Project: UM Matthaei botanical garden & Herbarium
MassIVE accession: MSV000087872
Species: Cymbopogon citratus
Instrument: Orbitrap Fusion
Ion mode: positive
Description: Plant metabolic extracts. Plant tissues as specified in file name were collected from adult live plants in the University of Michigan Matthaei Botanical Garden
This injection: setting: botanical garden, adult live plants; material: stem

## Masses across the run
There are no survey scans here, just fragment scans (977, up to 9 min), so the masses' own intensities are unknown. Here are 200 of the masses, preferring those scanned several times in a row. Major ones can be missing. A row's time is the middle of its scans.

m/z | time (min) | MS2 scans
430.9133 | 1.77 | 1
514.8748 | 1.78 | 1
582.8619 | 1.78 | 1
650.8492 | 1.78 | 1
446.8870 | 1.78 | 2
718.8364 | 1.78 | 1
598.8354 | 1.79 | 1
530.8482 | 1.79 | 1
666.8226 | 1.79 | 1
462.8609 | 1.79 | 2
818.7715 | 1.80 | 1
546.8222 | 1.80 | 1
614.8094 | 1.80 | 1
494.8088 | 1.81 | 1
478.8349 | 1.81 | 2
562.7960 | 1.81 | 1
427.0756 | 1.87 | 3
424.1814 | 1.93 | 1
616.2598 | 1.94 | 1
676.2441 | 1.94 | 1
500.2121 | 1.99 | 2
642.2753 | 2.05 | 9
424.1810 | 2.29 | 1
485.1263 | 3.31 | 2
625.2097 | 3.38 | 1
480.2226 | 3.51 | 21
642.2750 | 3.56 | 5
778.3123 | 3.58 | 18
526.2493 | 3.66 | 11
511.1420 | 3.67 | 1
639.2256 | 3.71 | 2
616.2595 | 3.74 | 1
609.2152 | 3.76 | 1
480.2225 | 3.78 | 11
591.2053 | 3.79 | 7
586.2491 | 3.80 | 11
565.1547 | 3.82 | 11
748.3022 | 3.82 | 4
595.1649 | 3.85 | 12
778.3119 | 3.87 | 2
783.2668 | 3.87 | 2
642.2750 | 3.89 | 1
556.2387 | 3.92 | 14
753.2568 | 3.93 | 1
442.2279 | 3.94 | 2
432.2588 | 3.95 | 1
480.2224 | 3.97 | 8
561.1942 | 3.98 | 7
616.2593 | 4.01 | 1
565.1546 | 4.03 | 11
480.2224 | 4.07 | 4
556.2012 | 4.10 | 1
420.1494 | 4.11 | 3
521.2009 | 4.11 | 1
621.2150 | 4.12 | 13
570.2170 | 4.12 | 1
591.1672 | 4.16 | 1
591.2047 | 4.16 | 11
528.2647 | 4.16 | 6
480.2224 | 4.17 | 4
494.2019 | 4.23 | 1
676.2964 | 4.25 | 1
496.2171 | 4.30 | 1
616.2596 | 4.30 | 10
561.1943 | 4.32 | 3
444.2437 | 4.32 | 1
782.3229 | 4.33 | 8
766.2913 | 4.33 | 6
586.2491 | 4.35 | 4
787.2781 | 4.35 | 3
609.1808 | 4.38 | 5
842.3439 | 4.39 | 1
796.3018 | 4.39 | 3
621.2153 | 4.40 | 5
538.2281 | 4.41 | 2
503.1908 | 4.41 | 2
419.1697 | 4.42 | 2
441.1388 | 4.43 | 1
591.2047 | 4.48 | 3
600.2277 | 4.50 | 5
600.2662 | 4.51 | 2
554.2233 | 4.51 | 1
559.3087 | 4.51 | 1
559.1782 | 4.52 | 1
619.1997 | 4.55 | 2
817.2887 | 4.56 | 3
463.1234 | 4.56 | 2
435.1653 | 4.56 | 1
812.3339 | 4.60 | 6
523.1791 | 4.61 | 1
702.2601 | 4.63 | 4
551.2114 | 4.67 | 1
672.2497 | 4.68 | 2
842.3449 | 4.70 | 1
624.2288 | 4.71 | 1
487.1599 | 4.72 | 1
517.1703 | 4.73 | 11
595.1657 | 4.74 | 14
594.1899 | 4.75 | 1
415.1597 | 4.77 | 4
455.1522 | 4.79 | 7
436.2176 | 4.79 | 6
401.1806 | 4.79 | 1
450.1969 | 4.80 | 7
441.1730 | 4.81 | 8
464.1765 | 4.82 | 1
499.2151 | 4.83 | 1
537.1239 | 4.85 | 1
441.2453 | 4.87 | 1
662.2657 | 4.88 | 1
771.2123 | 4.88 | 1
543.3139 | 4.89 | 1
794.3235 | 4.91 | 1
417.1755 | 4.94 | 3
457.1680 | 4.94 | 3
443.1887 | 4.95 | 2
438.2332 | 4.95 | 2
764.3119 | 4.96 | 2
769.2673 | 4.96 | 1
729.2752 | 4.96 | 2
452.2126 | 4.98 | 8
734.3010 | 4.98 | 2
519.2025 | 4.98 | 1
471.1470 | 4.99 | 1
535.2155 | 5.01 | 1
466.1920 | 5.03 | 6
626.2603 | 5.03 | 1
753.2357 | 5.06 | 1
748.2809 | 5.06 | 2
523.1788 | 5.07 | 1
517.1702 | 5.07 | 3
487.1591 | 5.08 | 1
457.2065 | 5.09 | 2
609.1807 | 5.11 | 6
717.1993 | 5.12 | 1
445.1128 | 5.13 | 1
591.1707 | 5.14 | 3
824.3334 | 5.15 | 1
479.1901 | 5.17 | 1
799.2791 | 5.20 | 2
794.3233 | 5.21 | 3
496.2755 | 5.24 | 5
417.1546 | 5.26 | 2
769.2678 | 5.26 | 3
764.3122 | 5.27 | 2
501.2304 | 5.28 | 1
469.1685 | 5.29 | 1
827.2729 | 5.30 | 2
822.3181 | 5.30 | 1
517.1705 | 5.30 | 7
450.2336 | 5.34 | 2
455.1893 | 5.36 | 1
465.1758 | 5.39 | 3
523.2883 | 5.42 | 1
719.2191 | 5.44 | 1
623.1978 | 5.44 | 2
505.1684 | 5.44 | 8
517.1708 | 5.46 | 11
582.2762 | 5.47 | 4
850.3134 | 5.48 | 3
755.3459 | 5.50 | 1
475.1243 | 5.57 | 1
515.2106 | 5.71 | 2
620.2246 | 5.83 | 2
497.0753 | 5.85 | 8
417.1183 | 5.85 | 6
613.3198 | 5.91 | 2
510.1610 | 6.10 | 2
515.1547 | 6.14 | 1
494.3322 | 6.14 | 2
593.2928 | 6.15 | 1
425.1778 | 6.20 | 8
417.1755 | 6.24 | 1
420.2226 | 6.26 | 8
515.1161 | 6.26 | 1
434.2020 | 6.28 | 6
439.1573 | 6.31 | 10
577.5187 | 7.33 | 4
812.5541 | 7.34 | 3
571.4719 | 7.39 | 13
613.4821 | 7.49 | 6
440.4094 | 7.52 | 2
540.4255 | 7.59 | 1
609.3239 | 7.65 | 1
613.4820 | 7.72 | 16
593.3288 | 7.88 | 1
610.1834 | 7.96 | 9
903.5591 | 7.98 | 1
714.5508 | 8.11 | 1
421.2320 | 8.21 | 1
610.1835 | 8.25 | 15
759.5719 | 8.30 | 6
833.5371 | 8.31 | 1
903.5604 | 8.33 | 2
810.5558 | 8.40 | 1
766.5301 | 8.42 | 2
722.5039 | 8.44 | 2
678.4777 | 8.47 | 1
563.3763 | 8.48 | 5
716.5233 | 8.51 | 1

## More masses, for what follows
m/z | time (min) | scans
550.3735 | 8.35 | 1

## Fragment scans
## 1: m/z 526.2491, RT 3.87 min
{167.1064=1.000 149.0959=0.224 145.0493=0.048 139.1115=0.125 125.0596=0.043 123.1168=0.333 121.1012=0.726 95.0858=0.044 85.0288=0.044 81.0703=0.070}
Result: Tentatively CC(=CCOC1OC(CO)C(O)C(O)C1O)CCC=C(C)C(=O)OC1OC(CO)C(O)C(O)C1O or a related isomer (C22H36O13, [M+NH4]+). Confidence 0.51.
Structure candidates for C22H36O13 [M+NH4]+, most likely first:
- CC(=CCOC1OC(CO)C(O)C(O)C1O)CCC=C(C)C(=O)OC1OC(CO)C(O)C(O)C1O, p=0.20
- 6-O-Oleuropeoylsucrose, CC(C)(O)C1CC=C(C(=O)OCC2OC(OC3(CO)OC(CO)C(O)C3O)C(O)C(O)C2O)CC1, p=0.03
- not listed, p=0.77
Peak assignments:
- 167.1064 C10H15O2+
- 149.0959 C10H13O+
- 145.0493 C6H9O4+
- 139.1115 C9H15O+
- 125.0596 C7H9O2+
- 123.1168 C9H15+
- 121.1012 C9H13+
- 95.0858 C7H11+
- 85.0288 C4H5O2+
- 81.0703 C6H9+

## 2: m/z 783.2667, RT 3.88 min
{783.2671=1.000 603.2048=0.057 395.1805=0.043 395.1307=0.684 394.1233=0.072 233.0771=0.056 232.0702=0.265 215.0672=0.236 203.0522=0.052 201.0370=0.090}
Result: Tentatively COc1cc(C(OC2OC(CO)C(O)C(O)C2O)C(CO)Oc2c(OC)cc(C=CCOC3OC(CO)C(O)C(O)C3O)cc2OC)cc(OC)c1O or a related isomer (C34H48O19, [M+Na]+). Confidence 0.51.
Structure candidates for C34H48O19 [M+Na]+, most likely first:
- COc1cc(C(OC2OC(CO)C(O)C(O)C2O)C(CO)Oc2c(OC)cc(C=CCOC3OC(CO)C(O)C(O)C3O)cc2OC)cc(OC)c1O, p=0.12
- COc1cc(C(O)C(COC2OC(CO)C(O)C(O)C2O)Oc2c(OC)cc(C=CCOC3OC(CO)C(O)C(O)C3O)cc2OC)cc(OC)c1O (in silico), p=0.03
- not listed, p=0.85
Peak assignments:
- 783.2671 C34H48NaO19+ (precursor)
- 603.2048 C28H36NaO13+
- 395.1805 C31H23+
- 395.1307 C17H24NaO9+
- 394.1233 C17H23NaO9+•
- 232.0702 C11H13NaO4+•
- 215.0672 C11H12NaO3+
- 203.0522 C6H12NaO6+
- 201.0370 C6H10NaO6+

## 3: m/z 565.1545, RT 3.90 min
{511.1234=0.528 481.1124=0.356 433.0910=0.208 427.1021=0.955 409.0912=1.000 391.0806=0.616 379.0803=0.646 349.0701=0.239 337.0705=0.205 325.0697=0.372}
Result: Isoschaftoside, C26H28O14, [M+H]+, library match (level 2). SMILES O=c1cc(-c2ccc(O)cc2)oc2c(C3OC(CO)C(O)C(O)C3O)c(O)c(C3OCC(O)C(O)C3O)c(O)c12 Could also be Schaftoside (O=c1cc(-c2ccc(O)cc2)oc2c(C3OCC(O)C(O)C3O)c(O)c(C3OC(CO)C(O)C(O)C3O)c(O)c12). (Phenylpropanoids and polyketides > Flavonoids).
Peak assignments:
- 511.1234 C26H23O11+ (3 H2O lost)
- 481.1124 C25H21O10+
- 433.0910 C24H17O8+
- 427.1021 C22H19O9+
- 337.0705 C19H13O6+
- 325.0697 C18H13O6+

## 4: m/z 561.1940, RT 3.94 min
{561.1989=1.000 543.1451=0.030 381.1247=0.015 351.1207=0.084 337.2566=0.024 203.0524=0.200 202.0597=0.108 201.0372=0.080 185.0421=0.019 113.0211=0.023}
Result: C26H34O12, [M+Na]+: O(C1OC(CO)C(O)C(O)C1O)C(c1ccc(OC)c(O)c1)C(CO)Oc1ccc(C=CCO)cc1OC or an isomer (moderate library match). Belongs to Organic oxygen compounds / Organooxygen compounds.
Peak assignments:
- 561.1989 C26H34NaO12+ (precursor)
- 351.1207 C19H20NaO5+
- 203.0524 C6H12NaO6+
- 202.0597 C10H11NaO3+•
- 201.0372 C6H10NaO6+
- 185.0421 C6H10NaO5+
- 113.0211 C3H6NaO3+

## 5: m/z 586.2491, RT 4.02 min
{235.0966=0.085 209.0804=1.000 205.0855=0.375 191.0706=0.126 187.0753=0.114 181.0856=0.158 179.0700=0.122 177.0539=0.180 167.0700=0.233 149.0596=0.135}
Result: Tentatively COc1cc(C=CCO)ccc1OC(CO)C(OC1OC(CO)C(O)C(O)C1O)c1cc(OC)c(O)c(OC)c1 or a related isomer (C27H36O13, [M+NH4]+). Confidence 0.52.
Structure candidates for C27H36O13 [M+NH4]+, most likely first:
- COc1cc(C=CCO)ccc1OC(CO)C(OC1OC(CO)C(O)C(O)C1O)c1cc(OC)c(O)c(OC)c1, p=0.15
- COc1cc(C=CCO)ccc1OC(CO)C(O)c1cc(OC)c(OC2OC(CO)C(O)C(O)C2O)c(OC)c1, p=0.07
- Guaiacylglycerol beta-sinapyl ether 7-O-glucoside, COc1cc(C(OC2OC(CO)C(O)C(O)C2O)C(CO)Oc2c(OC)cc(C=CCO)cc2OC)ccc1O, p=0.04
- Citrusin B, COc1cc(C(O)C(CO)Oc2c(OC)cc(C=CCO)cc2OC)ccc1OC1OC(CO)C(O)C(O)C1O, p=0.03
- not listed, p=0.71
Peak assignments:
- 235.0966 C13H15O4+
- 209.0804 C11H13O4+
- 205.0855 C12H13O3+
- 191.0706 C11H11O3+
- 187.0753 C12H11O2+
- 181.0856 C10H13O3+
- 179.0700 C10H11O3+
- 177.0539 C10H9O3+
- 167.0700 C9H11O3+
- 149.0596 C9H9O2+

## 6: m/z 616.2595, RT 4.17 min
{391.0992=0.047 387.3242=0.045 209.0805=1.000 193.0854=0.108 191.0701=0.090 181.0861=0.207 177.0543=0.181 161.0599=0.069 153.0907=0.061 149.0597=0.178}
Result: Tentatively COc1cc(C=CCO)cc(OC)c1OC(CO)C(O)c1cc(OC)c(OC2OC(CO)C(O)C(O)C2O)c(OC)c1 or a related isomer (C28H38O14, [M+NH4]+). Confidence 0.52. Likely class: Lignan glycosides.
Structure candidates for C28H38O14 [M+NH4]+, most likely first:
- COc1cc(C=CCO)cc(OC)c1OC(CO)C(O)c1cc(OC)c(OC2OC(CO)C(O)C(O)C2O)c(OC)c1, p=0.11
- COc1cc(C(O)C(COC2OC(CO)C(O)C(O)C2O)Oc2c(OC)cc(C=CCO)cc2OC)cc(OC)c1O, p=0.09
- COc1cc(C(O)C(CO)Oc2c(OC)cc(C=CCOC3OC(CO)C(O)C(O)C3O)cc2OC)cc(OC)c1O, p=0.04
- COc1cc(C(O)C(COC2C(O)OC(CO)C(O)C2O)Oc2c(OC)cc(C=CCO)cc2OC)cc(OC)c1O, p=0.03
- not listed, p=0.73
Peak assignments:
- 209.0805 C11H13O4+
- 193.0854 C11H13O3+
- 191.0701 C11H11O3+
- 181.0861 C10H13O3+
- 177.0543 C10H9O3+
- 161.0599 C10H9O2+
- 153.0907 C9H13O2+
- 149.0597 C9H9O2+

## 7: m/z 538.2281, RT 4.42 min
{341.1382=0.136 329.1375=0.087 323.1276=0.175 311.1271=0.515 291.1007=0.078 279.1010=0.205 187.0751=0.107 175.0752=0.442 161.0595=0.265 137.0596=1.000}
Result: Level 2: Dehydrodiconiferyl alcohol 4-O-beta-D-glucopyranoside | C26H32O11 | [M+NH4]+ | C1(c2ccc(OC3OC(CO)C(O)C(O)C3O)c(OC)c2)Oc2c(OC)cc(C=CCO)cc2C1CO A positional isomer or stereoisomer could give the same spectrum. (2-arylbenzofuran flavonoids).
Peak assignments:
- 341.1382 C20H21O5+
- 329.1375 C19H21O5+
- 311.1271 C19H19O4+
- 291.1007 C19H15O3+
- 279.1010 C18H15O3+
- 187.0751 C12H11O2+
- 175.0752 C11H11O2+
- 161.0595 C10H9O2+
- 137.0596 C8H9O2+

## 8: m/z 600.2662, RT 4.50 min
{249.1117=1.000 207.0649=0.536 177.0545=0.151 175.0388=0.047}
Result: Tentatively Lyoniresinol 9'-glucoside, COc1cc(C2c3c(cc(OC)c(O)c3OC)CC(CO)C2COC2OC(CO)C(O)C(O)C2O)cc(OC)c1O or a related isomer (C28H38O13, [M+NH4]+). Confidence 0.67. Likely class: Lignan glycosides.
Peak assignments:
- 249.1117 C14H17O4+
- 207.0649 C11H11O4+
- 177.0545 C10H9O3+
- 175.0388 C10H7O3+

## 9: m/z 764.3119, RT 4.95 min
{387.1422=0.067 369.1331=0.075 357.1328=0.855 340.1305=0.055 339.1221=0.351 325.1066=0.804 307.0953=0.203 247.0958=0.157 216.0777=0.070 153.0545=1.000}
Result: Tentatively COc1cc(C(O)C(CO)Oc2c(OC)cc(C3Oc4c(OC)cc(C=CCO)cc4C3COC3OC(CO)C(O)C(O)C3O)cc2OC)ccc1O or a related isomer (C37H46O16, [M+NH4]+). Confidence 0.50. Likely class: 2-arylbenzofuran flavonoids.
Structure candidates for C37H46O16 [M+NH4]+, most likely first:
- COc1cc(C(O)C(CO)Oc2c(OC)cc(C3Oc4c(OC)cc(C=CCO)cc4C3COC3OC(CO)C(O)C(O)C3O)cc2OC)ccc1O, p=0.13
- COc1cc(C(O)C(CO)Oc2c(OC)cc(C3Oc4c(OC)cc(C=CCO)cc4C3CO)cc2OC)ccc1OC1OC(CO)C(O)C(O)C1O (in silico), p=0.03
- not listed, p=0.84
Peak assignments:
- 387.1422 C21H23O7+
- 369.1331 C21H21O6+
- 357.1328 C20H21O6+
- 339.1221 C20H19O5+
- 325.1066 C19H17O5+
- 307.0953 C19H15O4+
- 247.0958 C14H15O4+
- 153.0545 C8H9O3+

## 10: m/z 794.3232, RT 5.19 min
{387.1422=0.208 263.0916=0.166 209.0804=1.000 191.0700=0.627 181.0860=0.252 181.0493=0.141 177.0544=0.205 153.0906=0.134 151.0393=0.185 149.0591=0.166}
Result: Tentatively COc1cc(C(O)C(CO)Oc2c(OC)cc(C3OC(c4cc(OC)c(O)c(OC)c4)C4COCC34)cc2OC)ccc1OC1OC(CO)C(O)C(O)C1O or a related isomer (C38H48O17, [M+NH4]+). Confidence 0.52. Likely class: Lignan glycosides.
Peak assignments:
- 387.1422 C21H23O7+
- 263.0916 C14H15O5+
- 209.0804 C11H13O4+
- 191.0700 C11H11O3+
- 181.0860 C10H13O3+
- 181.0493 C9H9O4+
- 177.0544 C10H9O3+
- 153.0906 C9H13O2+
- 151.0393 C8H7O3+
- 149.0591 C9H9O2+

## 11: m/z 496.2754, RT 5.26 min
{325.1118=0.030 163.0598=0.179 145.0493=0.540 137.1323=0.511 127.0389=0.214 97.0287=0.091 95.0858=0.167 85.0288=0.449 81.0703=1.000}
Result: Tentatively Jasminoside N, CC(C)=CCCC(C)=CCOC1OC(COC2OC(CO)C(O)C(O)C2O)C(O)C(O)C1O or a related isomer (C22H38O11, [M+NH4]+). Confidence 0.51. Likely class: Prenol lipids.
Structure candidates for C22H38O11 [M+NH4]+, most likely first:
- Jasminoside N, CC(C)=CCCC(C)=CCOC1OC(COC2OC(CO)C(O)C(O)C2O)C(O)C(O)C1O, p=0.12
- C=CC(C)(CCC=C(C)C)OC1OC(CO)C(OC2OC(CO)C(O)C(O)C2O)C(O)C1O, p=0.09
- CC(C)=CCCC(C)=CCOC1OC(CO)C(OC2OC(CO)C(O)C(O)C2O)C(O)C1O, p=0.06
- C=CC(C)(CCC=C(C)C)OC1OC(COC2OC(CO)C(O)C(O)C2O)C(O)C(O)C1O (in silico), p=0.03
- not listed, p=0.70
Peak assignments:
- 163.0598 C6H11O5+
- 145.0493 C6H9O4+
- 137.1323 C10H17+
- 127.0389 C6H7O3+
- 97.0287 C5H5O2+
- 95.0858 C7H11+
- 85.0288 C4H5O2+
- 81.0703 C6H9+

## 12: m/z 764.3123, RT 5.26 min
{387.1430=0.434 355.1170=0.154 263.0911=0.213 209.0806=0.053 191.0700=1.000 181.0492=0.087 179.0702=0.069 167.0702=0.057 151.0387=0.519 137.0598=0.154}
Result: Tentatively COc1cc(C2OC(c3cc(OC)c(OC(CO)C(O)c4ccc(OC5OC(CO)C(O)C(O)C5O)c(OC)c4)c(OC)c3)C3COCC23)ccc1O or a related isomer (C37H46O16, [M+NH4]+). Confidence 0.52. Likely class: Lignan glycosides.
Peak assignments:
- 387.1430 C21H23O7+
- 355.1170 C20H19O6+
- 263.0911 C14H15O5+
- 209.0806 C11H13O4+
- 191.0700 C11H11O3+
- 181.0492 C9H9O4+
- 179.0702 C10H11O3+
- 167.0702 C9H11O3+
- 151.0387 C8H7O3+
- 137.0598 C8H9O2+

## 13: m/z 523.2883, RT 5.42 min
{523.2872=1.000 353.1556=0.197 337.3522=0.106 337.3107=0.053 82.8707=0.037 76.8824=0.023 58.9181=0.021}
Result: [M+Na]+ of C26H44O9; best candidate, uncertain: Mupirocin, CC(=CC(=O)OCCCCCCCCC(=O)O)CC1OCC(CC2OC2C(C)C(C)O)C(O)C1O. Confidence 0.52.
Structure candidates for C26H44O9 [M+Na]+, most likely first:
- Mupirocin, CC(=CC(=O)OCCCCCCCCC(=O)O)CC1OCC(CC2OC2C(C)C(C)O)C(O)C1O, p=0.52
- CC(=CC(=O)OCCCCCCCCC(=O)O)CC1OCC2CC(O)C(C(C)C(C)O)OC2C1O, p=0.03
- not listed, p=0.45
Peak assignments:
- 523.2872 C26H44NaO9+ (precursor)
- 353.1556 C16H26NaO7+
- 337.3107 C22H41O2+

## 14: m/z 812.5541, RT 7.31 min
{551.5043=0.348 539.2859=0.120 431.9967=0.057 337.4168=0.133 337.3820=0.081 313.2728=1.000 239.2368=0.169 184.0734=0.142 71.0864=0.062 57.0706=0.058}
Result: SQDG 16:0_16:0, C41H78O12S, [M+NH4]+; sulfoquinovosyldiacylglycerol by its class-specific fragments.
Peak assignments:
- 551.5043 C35H67O4+
- 337.3820 C24H49+
- 313.2728 C19H37O3+
- 239.2368 C16H31O+
- 71.0864 C5H11+
- 57.0706 C4H9+

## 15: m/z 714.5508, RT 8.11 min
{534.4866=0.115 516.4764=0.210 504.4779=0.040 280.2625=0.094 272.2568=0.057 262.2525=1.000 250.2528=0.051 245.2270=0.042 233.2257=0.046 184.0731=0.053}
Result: Tentatively the lipid HexCer 34:2;O3 (C40H75NO9, [M+H]+). Confidence 0.51.
Peak assignments:
- 534.4866 C34H64NO3+
- 516.4764 C34H62NO2+
- 504.4779 C33H62NO2+
- 280.2625 C18H34NO+
- 262.2525 C18H32N+
- 250.2528 C17H32N+
- 245.2270 C18H29+
- 233.2257 C17H29+

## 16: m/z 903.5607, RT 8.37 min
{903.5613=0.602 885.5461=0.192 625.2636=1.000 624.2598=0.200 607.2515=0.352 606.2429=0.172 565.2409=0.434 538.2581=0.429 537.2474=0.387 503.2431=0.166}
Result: Tentatively C=Cc1c(C)c2cc3nc(c4c5nc(cc6[nH]c(cc1[nH]2)c(C)c6CC)C(C)=C5C(=O)OC4(O)C(=O)OC)C(CCC(=O)OCC=C(C)CCCC(C)CCCC(C)CCCC(C)C)C3C or a related isomer (C55H74N4O7, [M+H]+). Confidence 0.62. Likely class: Tetrapyrroles and derivatives.
Peak assignments:
- 903.5613 C55H75N4O7+ (precursor)
- 625.2636 C35H37N4O7+
- 624.2598 C35H36N4O7+•

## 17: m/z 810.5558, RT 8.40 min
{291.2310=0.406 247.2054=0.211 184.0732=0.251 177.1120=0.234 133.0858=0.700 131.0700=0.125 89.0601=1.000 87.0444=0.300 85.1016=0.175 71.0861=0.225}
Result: Tentatively CCCCCCCCCc1ccc(OCCOCCOCCOCCOCCOCCOCCOCCOCCOCCOCCOCCOCCO)cc1 or a related isomer (C41H76O14, [M+NH4]+). Confidence 0.52.
Structure candidates for C41H76O14 [M+NH4]+, most likely first:
- CCCCCCCCCc1ccc(OCCOCCOCCOCCOCCOCCOCCOCCOCCOCCOCCOCCOCCO)cc1, p=0.23
- CCCCCCC(C)(C)c1ccc(OCCOCCOCCOCCOCCOCCOCCOCCOCCOCCOCCOCCOCCO)cc1, p=0.05
- CCC(C)CCC(CC)c1ccc(OCCOCCOCCOCCOCCOCCOCCOCCOCCOCCOCCOCCOCCO)cc1, p=0.05
- CCCCCC(C)(CC)c1ccc(OCCOCCOCCOCCOCCOCCOCCOCCOCCOCCOCCOCCOCCO)cc1, p=0.03
- not listed, p=0.64
Peak assignments:
- 291.2310 C19H31O2+
- 247.2054 C17H27O+
- 177.1120 C8H17O4+
- 133.0858 C6H13O3+
- 131.0700 C6H11O3+
- 89.0601 C4H9O2+
- 87.0444 C4H7O2+
- 85.1016 C6H13+
- 71.0861 C5H11+

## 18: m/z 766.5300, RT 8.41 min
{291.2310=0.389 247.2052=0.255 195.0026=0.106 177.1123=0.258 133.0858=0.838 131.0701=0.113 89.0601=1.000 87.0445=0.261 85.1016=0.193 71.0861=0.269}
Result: Tentatively CCCCCCCCCc1ccc(OCCOCCOCCOCCOCCOCCOCCOCCOCCOCCOCCOCCO)cc1 or a related isomer (C39H72O13, [M+NH4]+). Confidence 0.52.
Structure candidates for C39H72O13 [M+NH4]+, most likely first:
- CCCCCCCCCc1ccc(OCCOCCOCCOCCOCCOCCOCCOCCOCCOCCOCCOCCO)cc1, p=0.33
- CCCCCCC(C)(C)c1ccc(OCCOCCOCCOCCOCCOCCOCCOCCOCCOCCOCCOCCO)cc1, p=0.04
- not listed, p=0.63
Peak assignments:
- 291.2310 C19H31O2+
- 247.2052 C17H27O+
- 177.1123 C8H17O4+
- 133.0858 C6H13O3+
- 131.0701 C6H11O3+
- 89.0601 C4H9O2+
- 87.0445 C4H7O2+
- 85.1016 C6H13+
- 71.0861 C5H11+

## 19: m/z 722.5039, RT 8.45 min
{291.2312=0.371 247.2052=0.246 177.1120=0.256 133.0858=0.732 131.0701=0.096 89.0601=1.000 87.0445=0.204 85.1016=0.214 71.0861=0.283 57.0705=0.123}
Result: Tentatively CCCCCCCCCc1ccc(OCCOCCOCCOCCOCCOCCOCCOCCOCCOCCOCCO)cc1 or a related isomer (C37H68O12, [M+NH4]+). Confidence 0.53. Likely class: Phenol ethers.
Structure candidates for C37H68O12 [M+NH4]+, most likely first:
- CCCCCCCCCc1ccc(OCCOCCOCCOCCOCCOCCOCCOCCOCCOCCOCCO)cc1, p=0.37
- CCCCCCC(C)(C)c1ccc(OCCOCCOCCOCCOCCOCCOCCOCCOCCOCCOCCO)cc1, p=0.11
- CCC(C)CCC(CC)c1ccc(OCCOCCOCCOCCOCCOCCOCCOCCOCCOCCOCCO)cc1, p=0.06
- not listed, p=0.46
Peak assignments:
- 291.2312 C19H31O2+
- 247.2052 C17H27O+
- 177.1120 C8H17O4+
- 133.0858 C6H13O3+
- 131.0701 C6H11O3+
- 89.0601 C4H9O2+
- 87.0445 C4H7O2+
- 85.1016 C6H13+
- 71.0861 C5H11+
- 57.0705 C4H9+

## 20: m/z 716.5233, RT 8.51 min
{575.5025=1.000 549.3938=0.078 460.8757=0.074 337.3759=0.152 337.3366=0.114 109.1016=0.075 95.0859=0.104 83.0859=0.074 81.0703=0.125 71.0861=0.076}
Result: PE 34:2, C39H74NO8P, [M+H]+; phosphatidylethanolamine by its class-specific fragments.
Peak assignments:
- 575.5025 C37H67O4+
- 549.3938 C29H58O7P+
- 109.1016 C8H13+
- 95.0859 C7H11+
- 83.0859 C6H11+
- 81.0703 C6H9+
- 71.0861 C5H11+

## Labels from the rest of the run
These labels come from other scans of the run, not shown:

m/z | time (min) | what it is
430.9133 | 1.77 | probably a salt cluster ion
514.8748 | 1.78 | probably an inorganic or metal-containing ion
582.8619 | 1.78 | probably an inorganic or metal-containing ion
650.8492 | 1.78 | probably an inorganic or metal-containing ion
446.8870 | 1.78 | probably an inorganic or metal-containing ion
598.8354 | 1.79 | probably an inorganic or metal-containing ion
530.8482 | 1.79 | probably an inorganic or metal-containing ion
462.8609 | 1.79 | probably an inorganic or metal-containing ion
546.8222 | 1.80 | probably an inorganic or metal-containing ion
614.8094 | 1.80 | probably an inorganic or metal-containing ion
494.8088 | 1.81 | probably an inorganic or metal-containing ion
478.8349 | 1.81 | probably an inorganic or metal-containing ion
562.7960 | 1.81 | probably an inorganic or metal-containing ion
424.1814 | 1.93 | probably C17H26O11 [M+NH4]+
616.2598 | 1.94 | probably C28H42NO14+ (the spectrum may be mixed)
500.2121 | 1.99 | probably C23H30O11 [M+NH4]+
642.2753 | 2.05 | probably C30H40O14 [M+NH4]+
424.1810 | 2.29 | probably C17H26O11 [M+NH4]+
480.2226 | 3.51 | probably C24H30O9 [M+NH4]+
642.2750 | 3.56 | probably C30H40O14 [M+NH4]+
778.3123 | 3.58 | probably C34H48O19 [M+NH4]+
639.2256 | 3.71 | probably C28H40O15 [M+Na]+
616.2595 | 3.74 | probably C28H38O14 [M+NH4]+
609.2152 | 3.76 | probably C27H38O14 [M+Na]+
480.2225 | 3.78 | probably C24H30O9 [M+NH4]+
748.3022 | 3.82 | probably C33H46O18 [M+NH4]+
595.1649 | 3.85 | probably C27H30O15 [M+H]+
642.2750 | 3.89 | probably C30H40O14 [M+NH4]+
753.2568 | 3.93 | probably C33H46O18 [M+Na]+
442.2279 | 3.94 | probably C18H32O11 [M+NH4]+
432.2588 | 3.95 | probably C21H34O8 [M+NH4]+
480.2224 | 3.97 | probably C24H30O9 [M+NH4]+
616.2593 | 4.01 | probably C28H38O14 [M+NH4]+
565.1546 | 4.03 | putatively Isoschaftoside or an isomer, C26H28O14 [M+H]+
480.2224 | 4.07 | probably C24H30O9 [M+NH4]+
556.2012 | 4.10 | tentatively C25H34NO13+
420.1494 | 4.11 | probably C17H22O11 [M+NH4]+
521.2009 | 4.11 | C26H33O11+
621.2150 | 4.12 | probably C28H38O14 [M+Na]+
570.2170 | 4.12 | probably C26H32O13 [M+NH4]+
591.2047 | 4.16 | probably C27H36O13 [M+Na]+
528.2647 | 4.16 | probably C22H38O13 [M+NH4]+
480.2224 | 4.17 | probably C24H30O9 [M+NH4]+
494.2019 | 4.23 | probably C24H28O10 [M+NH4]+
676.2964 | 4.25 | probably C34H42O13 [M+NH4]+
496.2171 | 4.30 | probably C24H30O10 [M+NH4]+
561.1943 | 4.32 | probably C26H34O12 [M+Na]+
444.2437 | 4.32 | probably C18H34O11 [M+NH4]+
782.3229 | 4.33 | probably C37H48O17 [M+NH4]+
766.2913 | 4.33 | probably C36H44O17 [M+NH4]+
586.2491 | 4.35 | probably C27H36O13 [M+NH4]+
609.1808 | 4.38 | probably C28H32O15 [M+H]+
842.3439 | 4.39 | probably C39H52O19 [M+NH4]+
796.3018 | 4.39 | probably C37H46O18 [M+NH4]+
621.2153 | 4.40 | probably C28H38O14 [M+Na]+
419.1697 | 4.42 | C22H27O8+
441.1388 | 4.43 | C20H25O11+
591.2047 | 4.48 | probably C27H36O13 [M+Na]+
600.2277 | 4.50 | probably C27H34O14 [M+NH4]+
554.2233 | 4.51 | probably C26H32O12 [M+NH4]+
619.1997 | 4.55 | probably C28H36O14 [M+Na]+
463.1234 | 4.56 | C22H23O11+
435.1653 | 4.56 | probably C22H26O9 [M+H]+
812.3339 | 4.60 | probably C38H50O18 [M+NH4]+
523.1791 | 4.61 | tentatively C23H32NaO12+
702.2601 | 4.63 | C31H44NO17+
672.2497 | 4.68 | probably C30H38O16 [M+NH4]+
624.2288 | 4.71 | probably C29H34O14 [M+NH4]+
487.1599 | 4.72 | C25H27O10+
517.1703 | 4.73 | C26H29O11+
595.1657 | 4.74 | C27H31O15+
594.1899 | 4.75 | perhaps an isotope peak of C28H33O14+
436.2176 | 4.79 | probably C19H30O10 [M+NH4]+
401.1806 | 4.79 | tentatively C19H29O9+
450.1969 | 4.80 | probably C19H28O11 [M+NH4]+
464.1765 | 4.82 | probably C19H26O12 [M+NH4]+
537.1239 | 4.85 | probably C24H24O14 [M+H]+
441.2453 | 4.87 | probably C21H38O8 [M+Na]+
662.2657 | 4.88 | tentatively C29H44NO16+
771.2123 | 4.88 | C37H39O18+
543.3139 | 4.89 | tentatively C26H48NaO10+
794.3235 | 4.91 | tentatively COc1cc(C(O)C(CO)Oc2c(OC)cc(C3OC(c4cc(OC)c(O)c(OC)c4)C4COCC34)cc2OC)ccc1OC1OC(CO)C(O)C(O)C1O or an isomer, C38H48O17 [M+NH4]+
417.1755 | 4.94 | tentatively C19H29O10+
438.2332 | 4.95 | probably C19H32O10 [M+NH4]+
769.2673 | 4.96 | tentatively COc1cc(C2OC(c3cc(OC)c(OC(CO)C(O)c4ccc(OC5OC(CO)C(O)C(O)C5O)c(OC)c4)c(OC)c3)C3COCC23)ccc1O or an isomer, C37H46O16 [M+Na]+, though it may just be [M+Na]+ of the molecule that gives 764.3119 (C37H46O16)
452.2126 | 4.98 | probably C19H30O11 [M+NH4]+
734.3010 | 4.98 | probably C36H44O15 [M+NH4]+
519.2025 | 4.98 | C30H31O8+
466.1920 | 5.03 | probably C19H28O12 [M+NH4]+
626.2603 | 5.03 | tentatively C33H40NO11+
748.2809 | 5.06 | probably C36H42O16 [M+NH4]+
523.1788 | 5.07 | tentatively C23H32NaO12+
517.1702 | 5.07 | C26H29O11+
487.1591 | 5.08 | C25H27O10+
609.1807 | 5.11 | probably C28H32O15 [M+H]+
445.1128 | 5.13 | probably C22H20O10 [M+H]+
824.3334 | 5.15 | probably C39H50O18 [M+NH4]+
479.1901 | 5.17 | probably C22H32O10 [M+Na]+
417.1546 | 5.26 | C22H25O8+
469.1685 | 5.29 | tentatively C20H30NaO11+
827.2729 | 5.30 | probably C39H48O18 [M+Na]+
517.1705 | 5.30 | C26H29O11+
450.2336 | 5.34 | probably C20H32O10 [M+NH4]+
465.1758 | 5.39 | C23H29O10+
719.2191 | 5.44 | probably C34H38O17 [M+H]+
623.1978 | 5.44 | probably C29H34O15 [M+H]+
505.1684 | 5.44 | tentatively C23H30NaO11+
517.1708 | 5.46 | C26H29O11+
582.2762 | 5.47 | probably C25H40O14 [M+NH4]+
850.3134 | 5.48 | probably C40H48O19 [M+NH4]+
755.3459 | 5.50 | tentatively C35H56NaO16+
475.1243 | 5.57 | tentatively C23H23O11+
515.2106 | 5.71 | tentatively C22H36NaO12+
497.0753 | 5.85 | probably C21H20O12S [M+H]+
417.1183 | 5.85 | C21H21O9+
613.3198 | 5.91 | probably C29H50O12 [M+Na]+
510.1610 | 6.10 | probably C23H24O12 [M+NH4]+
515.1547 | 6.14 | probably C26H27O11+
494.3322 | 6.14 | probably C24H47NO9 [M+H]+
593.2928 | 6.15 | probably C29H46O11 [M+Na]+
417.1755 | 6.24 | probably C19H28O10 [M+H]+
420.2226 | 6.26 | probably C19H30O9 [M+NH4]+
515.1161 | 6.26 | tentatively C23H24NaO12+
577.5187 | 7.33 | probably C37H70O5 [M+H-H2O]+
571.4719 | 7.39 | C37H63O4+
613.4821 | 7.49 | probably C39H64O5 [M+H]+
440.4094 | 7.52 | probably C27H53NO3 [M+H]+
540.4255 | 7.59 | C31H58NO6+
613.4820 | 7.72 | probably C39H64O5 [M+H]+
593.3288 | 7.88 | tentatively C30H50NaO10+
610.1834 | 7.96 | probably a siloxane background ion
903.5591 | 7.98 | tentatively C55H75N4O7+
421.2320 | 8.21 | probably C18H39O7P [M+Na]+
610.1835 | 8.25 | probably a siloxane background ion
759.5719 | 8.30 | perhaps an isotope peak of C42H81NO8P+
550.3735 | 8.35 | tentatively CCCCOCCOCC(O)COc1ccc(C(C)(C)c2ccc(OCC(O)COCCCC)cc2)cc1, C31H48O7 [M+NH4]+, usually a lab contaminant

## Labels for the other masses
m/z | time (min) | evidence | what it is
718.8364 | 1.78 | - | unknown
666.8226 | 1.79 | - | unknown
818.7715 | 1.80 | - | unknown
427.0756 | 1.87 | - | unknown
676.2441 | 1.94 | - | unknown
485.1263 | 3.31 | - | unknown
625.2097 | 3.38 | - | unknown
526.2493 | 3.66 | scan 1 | tentatively CC(=CCOC1OC(CO)C(O)C(O)C1O)CCC=C(C)C(=O)OC1OC(CO)C(O)C(O)C1O or an isomer, C22H36O13 [M+NH4]+
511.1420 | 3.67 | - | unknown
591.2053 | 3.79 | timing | probably [M+Na]+ of the molecule that gives 586.2491 (C27H36O13)
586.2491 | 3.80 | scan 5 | tentatively COc1cc(C=CCO)ccc1OC(CO)C(OC1OC(CO)C(O)C(O)C1O)c1cc(OC)c(O)c(OC)c1 or an isomer, C27H36O13 [M+NH4]+
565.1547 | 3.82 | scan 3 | putatively Isoschaftoside or an isomer, C26H28O14 [M+H]+
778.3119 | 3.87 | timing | probably [M+NH4]+ of the molecule that gives 783.2668 (C34H48O19)
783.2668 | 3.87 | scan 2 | tentatively COc1cc(C(OC2OC(CO)C(O)C(O)C2O)C(CO)Oc2c(OC)cc(C=CCOC3OC(CO)C(O)C(O)C3O)cc2OC)cc(OC)c1O or an isomer, C34H48O19 [M+Na]+
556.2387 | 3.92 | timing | probably [M+NH4]+ of the molecule that gives 561.1942 (C26H34O12)
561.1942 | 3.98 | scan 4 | tentatively COc1ccc(C(OC2OC(CO)C(O)C(O)C2O)C(CO)Oc2ccc(C=CCO)cc2OC)cc1O or an isomer, C26H34O12 [M+Na]+
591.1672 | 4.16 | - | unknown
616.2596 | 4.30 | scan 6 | tentatively COc1cc(C=CCO)cc(OC)c1OC(CO)C(O)c1cc(OC)c(OC2OC(CO)C(O)C(O)C2O)c(OC)c1 or an isomer, C28H38O14 [M+NH4]+
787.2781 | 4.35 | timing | probably [M+Na]+ of the molecule that gives 782.3229 (C37H48O17)
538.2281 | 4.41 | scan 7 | putatively Dehydrodiconiferyl alcohol 4-O-beta-D-glucopyranoside or an isomer, C26H32O11 [M+NH4]+
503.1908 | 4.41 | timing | probably [M+H-H2O]+ of the molecule that gives 538.2281 (C26H32O11)
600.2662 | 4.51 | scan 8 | tentatively Lyoniresinol 9'-glucoside or an isomer, C28H38O13 [M+NH4]+
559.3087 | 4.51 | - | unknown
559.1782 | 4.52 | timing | probably [M+Na]+ of the molecule that gives 554.2233 (C26H32O12)
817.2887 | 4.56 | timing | probably [M+Na]+ of the molecule that gives 812.3339 (C38H50O18)
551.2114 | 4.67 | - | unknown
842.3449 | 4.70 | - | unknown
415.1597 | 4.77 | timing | probably [M+H-H2O]+ of the molecule that gives 450.1969 (C19H28O11)
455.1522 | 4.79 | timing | probably [M+Na]+ of the molecule that gives 450.1969 (C19H28O11)
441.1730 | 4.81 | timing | probably [M+Na]+ of the molecule that gives 436.2176 (C19H30O10)
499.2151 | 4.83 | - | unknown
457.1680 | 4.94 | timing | probably [M+Na]+ of the molecule that gives 452.2126 (C19H30O11)
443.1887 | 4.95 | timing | probably [M+Na]+ of the molecule that gives 438.2332 (C19H32O10)
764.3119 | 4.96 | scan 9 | tentatively COc1cc(C(O)C(CO)Oc2c(OC)cc(C3Oc4c(OC)cc(C=CCO)cc4C3COC3OC(CO)C(O)C(O)C3O)cc2OC)ccc1O or an isomer, C37H46O16 [M+NH4]+
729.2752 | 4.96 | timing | probably [M+H-H2O]+ of the molecule that gives 764.3119 (C37H46O16)
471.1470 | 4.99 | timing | probably [M+Na]+ of the molecule that gives 466.1920 (C19H28O12)
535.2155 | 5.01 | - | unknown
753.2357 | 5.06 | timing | probably [M+Na]+ of the molecule that gives 748.2809 (C36H42O16)
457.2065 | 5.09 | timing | probably [M+H]+ of the molecule that gives 479.1901 (C22H32O10)
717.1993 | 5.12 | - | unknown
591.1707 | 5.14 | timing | probably [M+H-H2O]+ of the molecule that gives 609.1807 (C28H32O15)
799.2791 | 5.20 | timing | probably [M+Na]+ of the molecule that gives 794.3233 (C38H48O17)
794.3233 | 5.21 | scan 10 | tentatively COc1cc(C(O)C(CO)Oc2c(OC)cc(C3OC(c4cc(OC)c(O)c(OC)c4)C4COCC34)cc2OC)ccc1OC1OC(CO)C(O)C(O)C1O or an isomer, C38H48O17 [M+NH4]+
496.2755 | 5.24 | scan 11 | tentatively Jasminoside N or an isomer, C22H38O11 [M+NH4]+
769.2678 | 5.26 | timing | probably [M+Na]+ of the molecule that gives 764.3122 (C37H46O16)
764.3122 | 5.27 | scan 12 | tentatively COc1cc(C2OC(c3cc(OC)c(OC(CO)C(O)c4ccc(OC5OC(CO)C(O)C(O)C5O)c(OC)c4)c(OC)c3)C3COCC23)ccc1O or an isomer, C37H46O16 [M+NH4]+
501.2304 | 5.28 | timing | probably [M+Na]+ of the molecule that gives 496.2755 (tentatively Jasminoside N or an isomer)
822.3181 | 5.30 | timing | probably [M+NH4]+ of the molecule that gives 827.2729 (C39H48O18)
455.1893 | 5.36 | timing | probably [M+Na]+ of the molecule that gives 450.2336 (C20H32O10)
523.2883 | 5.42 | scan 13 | tentatively Mupirocin, C26H44O9 [M+Na]+
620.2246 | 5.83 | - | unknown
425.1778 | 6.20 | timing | probably [M+Na]+ of the molecule that gives 420.2226 (C19H30O9)
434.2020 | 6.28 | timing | probably [M+NH4]+ of the molecule that gives 417.1755 (C19H28O10)
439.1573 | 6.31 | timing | probably [M+Na]+ of the molecule that gives 417.1755 (C19H28O10)
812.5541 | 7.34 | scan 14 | SQDG 16:0_16:0, C41H78O12S [M+NH4]+
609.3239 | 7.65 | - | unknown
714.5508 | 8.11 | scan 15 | tentatively HexCer 34:2;O3, C40H75NO9 [M+H]+
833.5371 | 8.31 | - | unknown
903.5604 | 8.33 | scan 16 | tentatively C=Cc1c(C)c2cc3nc(c4c5nc(cc6[nH]c(cc1[nH]2)c(C)c6CC)C(C)=C5C(=O)OC4(O)C(=O)OC)C(CCC(=O)OCC=C(C)CCCC(C)CCCC(C)CCCC(C)C)C3C or an isomer, C55H74N4O7 [M+H]+
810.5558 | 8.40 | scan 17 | tentatively CCCCCCCCCc1ccc(OCCOCCOCCOCCOCCOCCOCCOCCOCCOCCOCCOCCOCCO)cc1 or an isomer, C41H76O14 [M+NH4]+, usually a lab contaminant
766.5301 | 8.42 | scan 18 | tentatively CCCCCCCCCc1ccc(OCCOCCOCCOCCOCCOCCOCCOCCOCCOCCOCCOCCO)cc1 or an isomer, C39H72O13 [M+NH4]+, usually a lab contaminant
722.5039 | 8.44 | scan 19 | tentatively CCCCCCCCCc1ccc(OCCOCCOCCOCCOCCOCCOCCOCCOCCOCCOCCO)cc1 or an isomer, C37H68O12 [M+NH4]+, usually a lab contaminant
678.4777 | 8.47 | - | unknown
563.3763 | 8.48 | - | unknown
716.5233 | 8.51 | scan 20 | PE 34:2, C39H74NO8P [M+H]+

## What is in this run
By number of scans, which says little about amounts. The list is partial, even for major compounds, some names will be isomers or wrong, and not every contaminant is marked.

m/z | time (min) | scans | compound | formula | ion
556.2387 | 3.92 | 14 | tentatively COc1ccc(C(OC2OC(CO)C(O)C(O)C2O)C(CO)Oc2ccc(C=CCO)cc2OC)cc1O or an isomer | C26H34O12 | probably [M+NH4]+
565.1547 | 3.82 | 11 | putatively Isoschaftoside or an isomer | C26H28O14 | [M+H]+
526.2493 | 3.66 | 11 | tentatively CC(=CCOC1OC(CO)C(O)C(O)C1O)CCC=C(C)C(=O)OC1OC(CO)C(O)C(O)C1O or an isomer | C22H36O13 | [M+NH4]+
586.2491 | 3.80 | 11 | tentatively COc1cc(C=CCO)ccc1OC(CO)C(OC1OC(CO)C(O)C(O)C1O)c1cc(OC)c(O)c(OC)c1 or an isomer | C27H36O13 | [M+NH4]+
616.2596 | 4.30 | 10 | tentatively COc1cc(C=CCO)cc(OC)c1OC(CO)C(O)c1cc(OC)c(OC2OC(CO)C(O)C(O)C2O)c(OC)c1 or an isomer | C28H38O14 | [M+NH4]+
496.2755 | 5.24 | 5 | tentatively Jasminoside N or an isomer | C22H38O11 | [M+NH4]+
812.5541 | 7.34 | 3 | SQDG 16:0_16:0 | C41H78O12S | [M+NH4]+
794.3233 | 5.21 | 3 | tentatively COc1cc(C(O)C(CO)Oc2c(OC)cc(C3OC(c4cc(OC)c(O)c(OC)c4)C4COCC34)cc2OC)ccc1OC1OC(CO)C(O)C(O)C1O or an isomer | C38H48O17 | [M+NH4]+
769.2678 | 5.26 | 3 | tentatively COc1cc(C2OC(c3cc(OC)c(OC(CO)C(O)c4ccc(OC5OC(CO)C(O)C(O)C5O)c(OC)c4)c(OC)c3)C3COCC23)ccc1O or an isomer | C37H46O16 | probably [M+Na]+
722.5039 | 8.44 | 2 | tentatively CCCCCCCCCc1ccc(OCCOCCOCCOCCOCCOCCOCCOCCOCCOCCOCCO)cc1 or an isomer, usually a lab contaminant | C37H68O12 | [M+NH4]+
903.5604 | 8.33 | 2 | tentatively C=Cc1c(C)c2cc3nc(c4c5nc(cc6[nH]c(cc1[nH]2)c(C)c6CC)C(C)=C5C(=O)OC4(O)C(=O)OC)C(CCC(=O)OCC=C(C)CCCC(C)CCCC(C)CCCC(C)C)C3C or an isomer | C55H74N4O7 | [M+H]+
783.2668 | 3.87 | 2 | tentatively COc1cc(C(OC2OC(CO)C(O)C(O)C2O)C(CO)Oc2c(OC)cc(C=CCOC3OC(CO)C(O)C(O)C3O)cc2OC)cc(OC)c1O or an isomer | C34H48O19 | [M+Na]+
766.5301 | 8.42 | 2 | tentatively CCCCCCCCCc1ccc(OCCOCCOCCOCCOCCOCCOCCOCCOCCOCCOCCOCCO)cc1 or an isomer, usually a lab contaminant | C39H72O13 | [M+NH4]+
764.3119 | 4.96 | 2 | tentatively COc1cc(C(O)C(CO)Oc2c(OC)cc(C3Oc4c(OC)cc(C=CCO)cc4C3COC3OC(CO)C(O)C(O)C3O)cc2OC)ccc1O or an isomer | C37H46O16 | [M+NH4]+
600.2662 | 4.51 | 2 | tentatively Lyoniresinol 9'-glucoside or an isomer | C28H38O13 | [M+NH4]+
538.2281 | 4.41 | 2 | putatively Dehydrodiconiferyl alcohol 4-O-beta-D-glucopyranoside or an isomer | C26H32O11 | [M+NH4]+
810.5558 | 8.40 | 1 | tentatively CCCCCCCCCc1ccc(OCCOCCOCCOCCOCCOCCOCCOCCOCCOCCOCCOCCOCCO)cc1 or an isomer, usually a lab contaminant | C41H76O14 | [M+NH4]+
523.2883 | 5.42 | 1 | tentatively Mupirocin | C26H44O9 | [M+Na]+
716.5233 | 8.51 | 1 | PE 34:2 | C39H74NO8P | [M+H]+
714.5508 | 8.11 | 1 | tentatively HexCer 34:2;O3 | C40H75NO9 | [M+H]+
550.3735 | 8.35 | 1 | tentatively CCCCOCCOCC(O)COc1ccc(C(C)(C)c2ccc(OCC(O)COCCCC)cc2)cc1, usually a lab contaminant | C31H48O7 | [M+NH4]+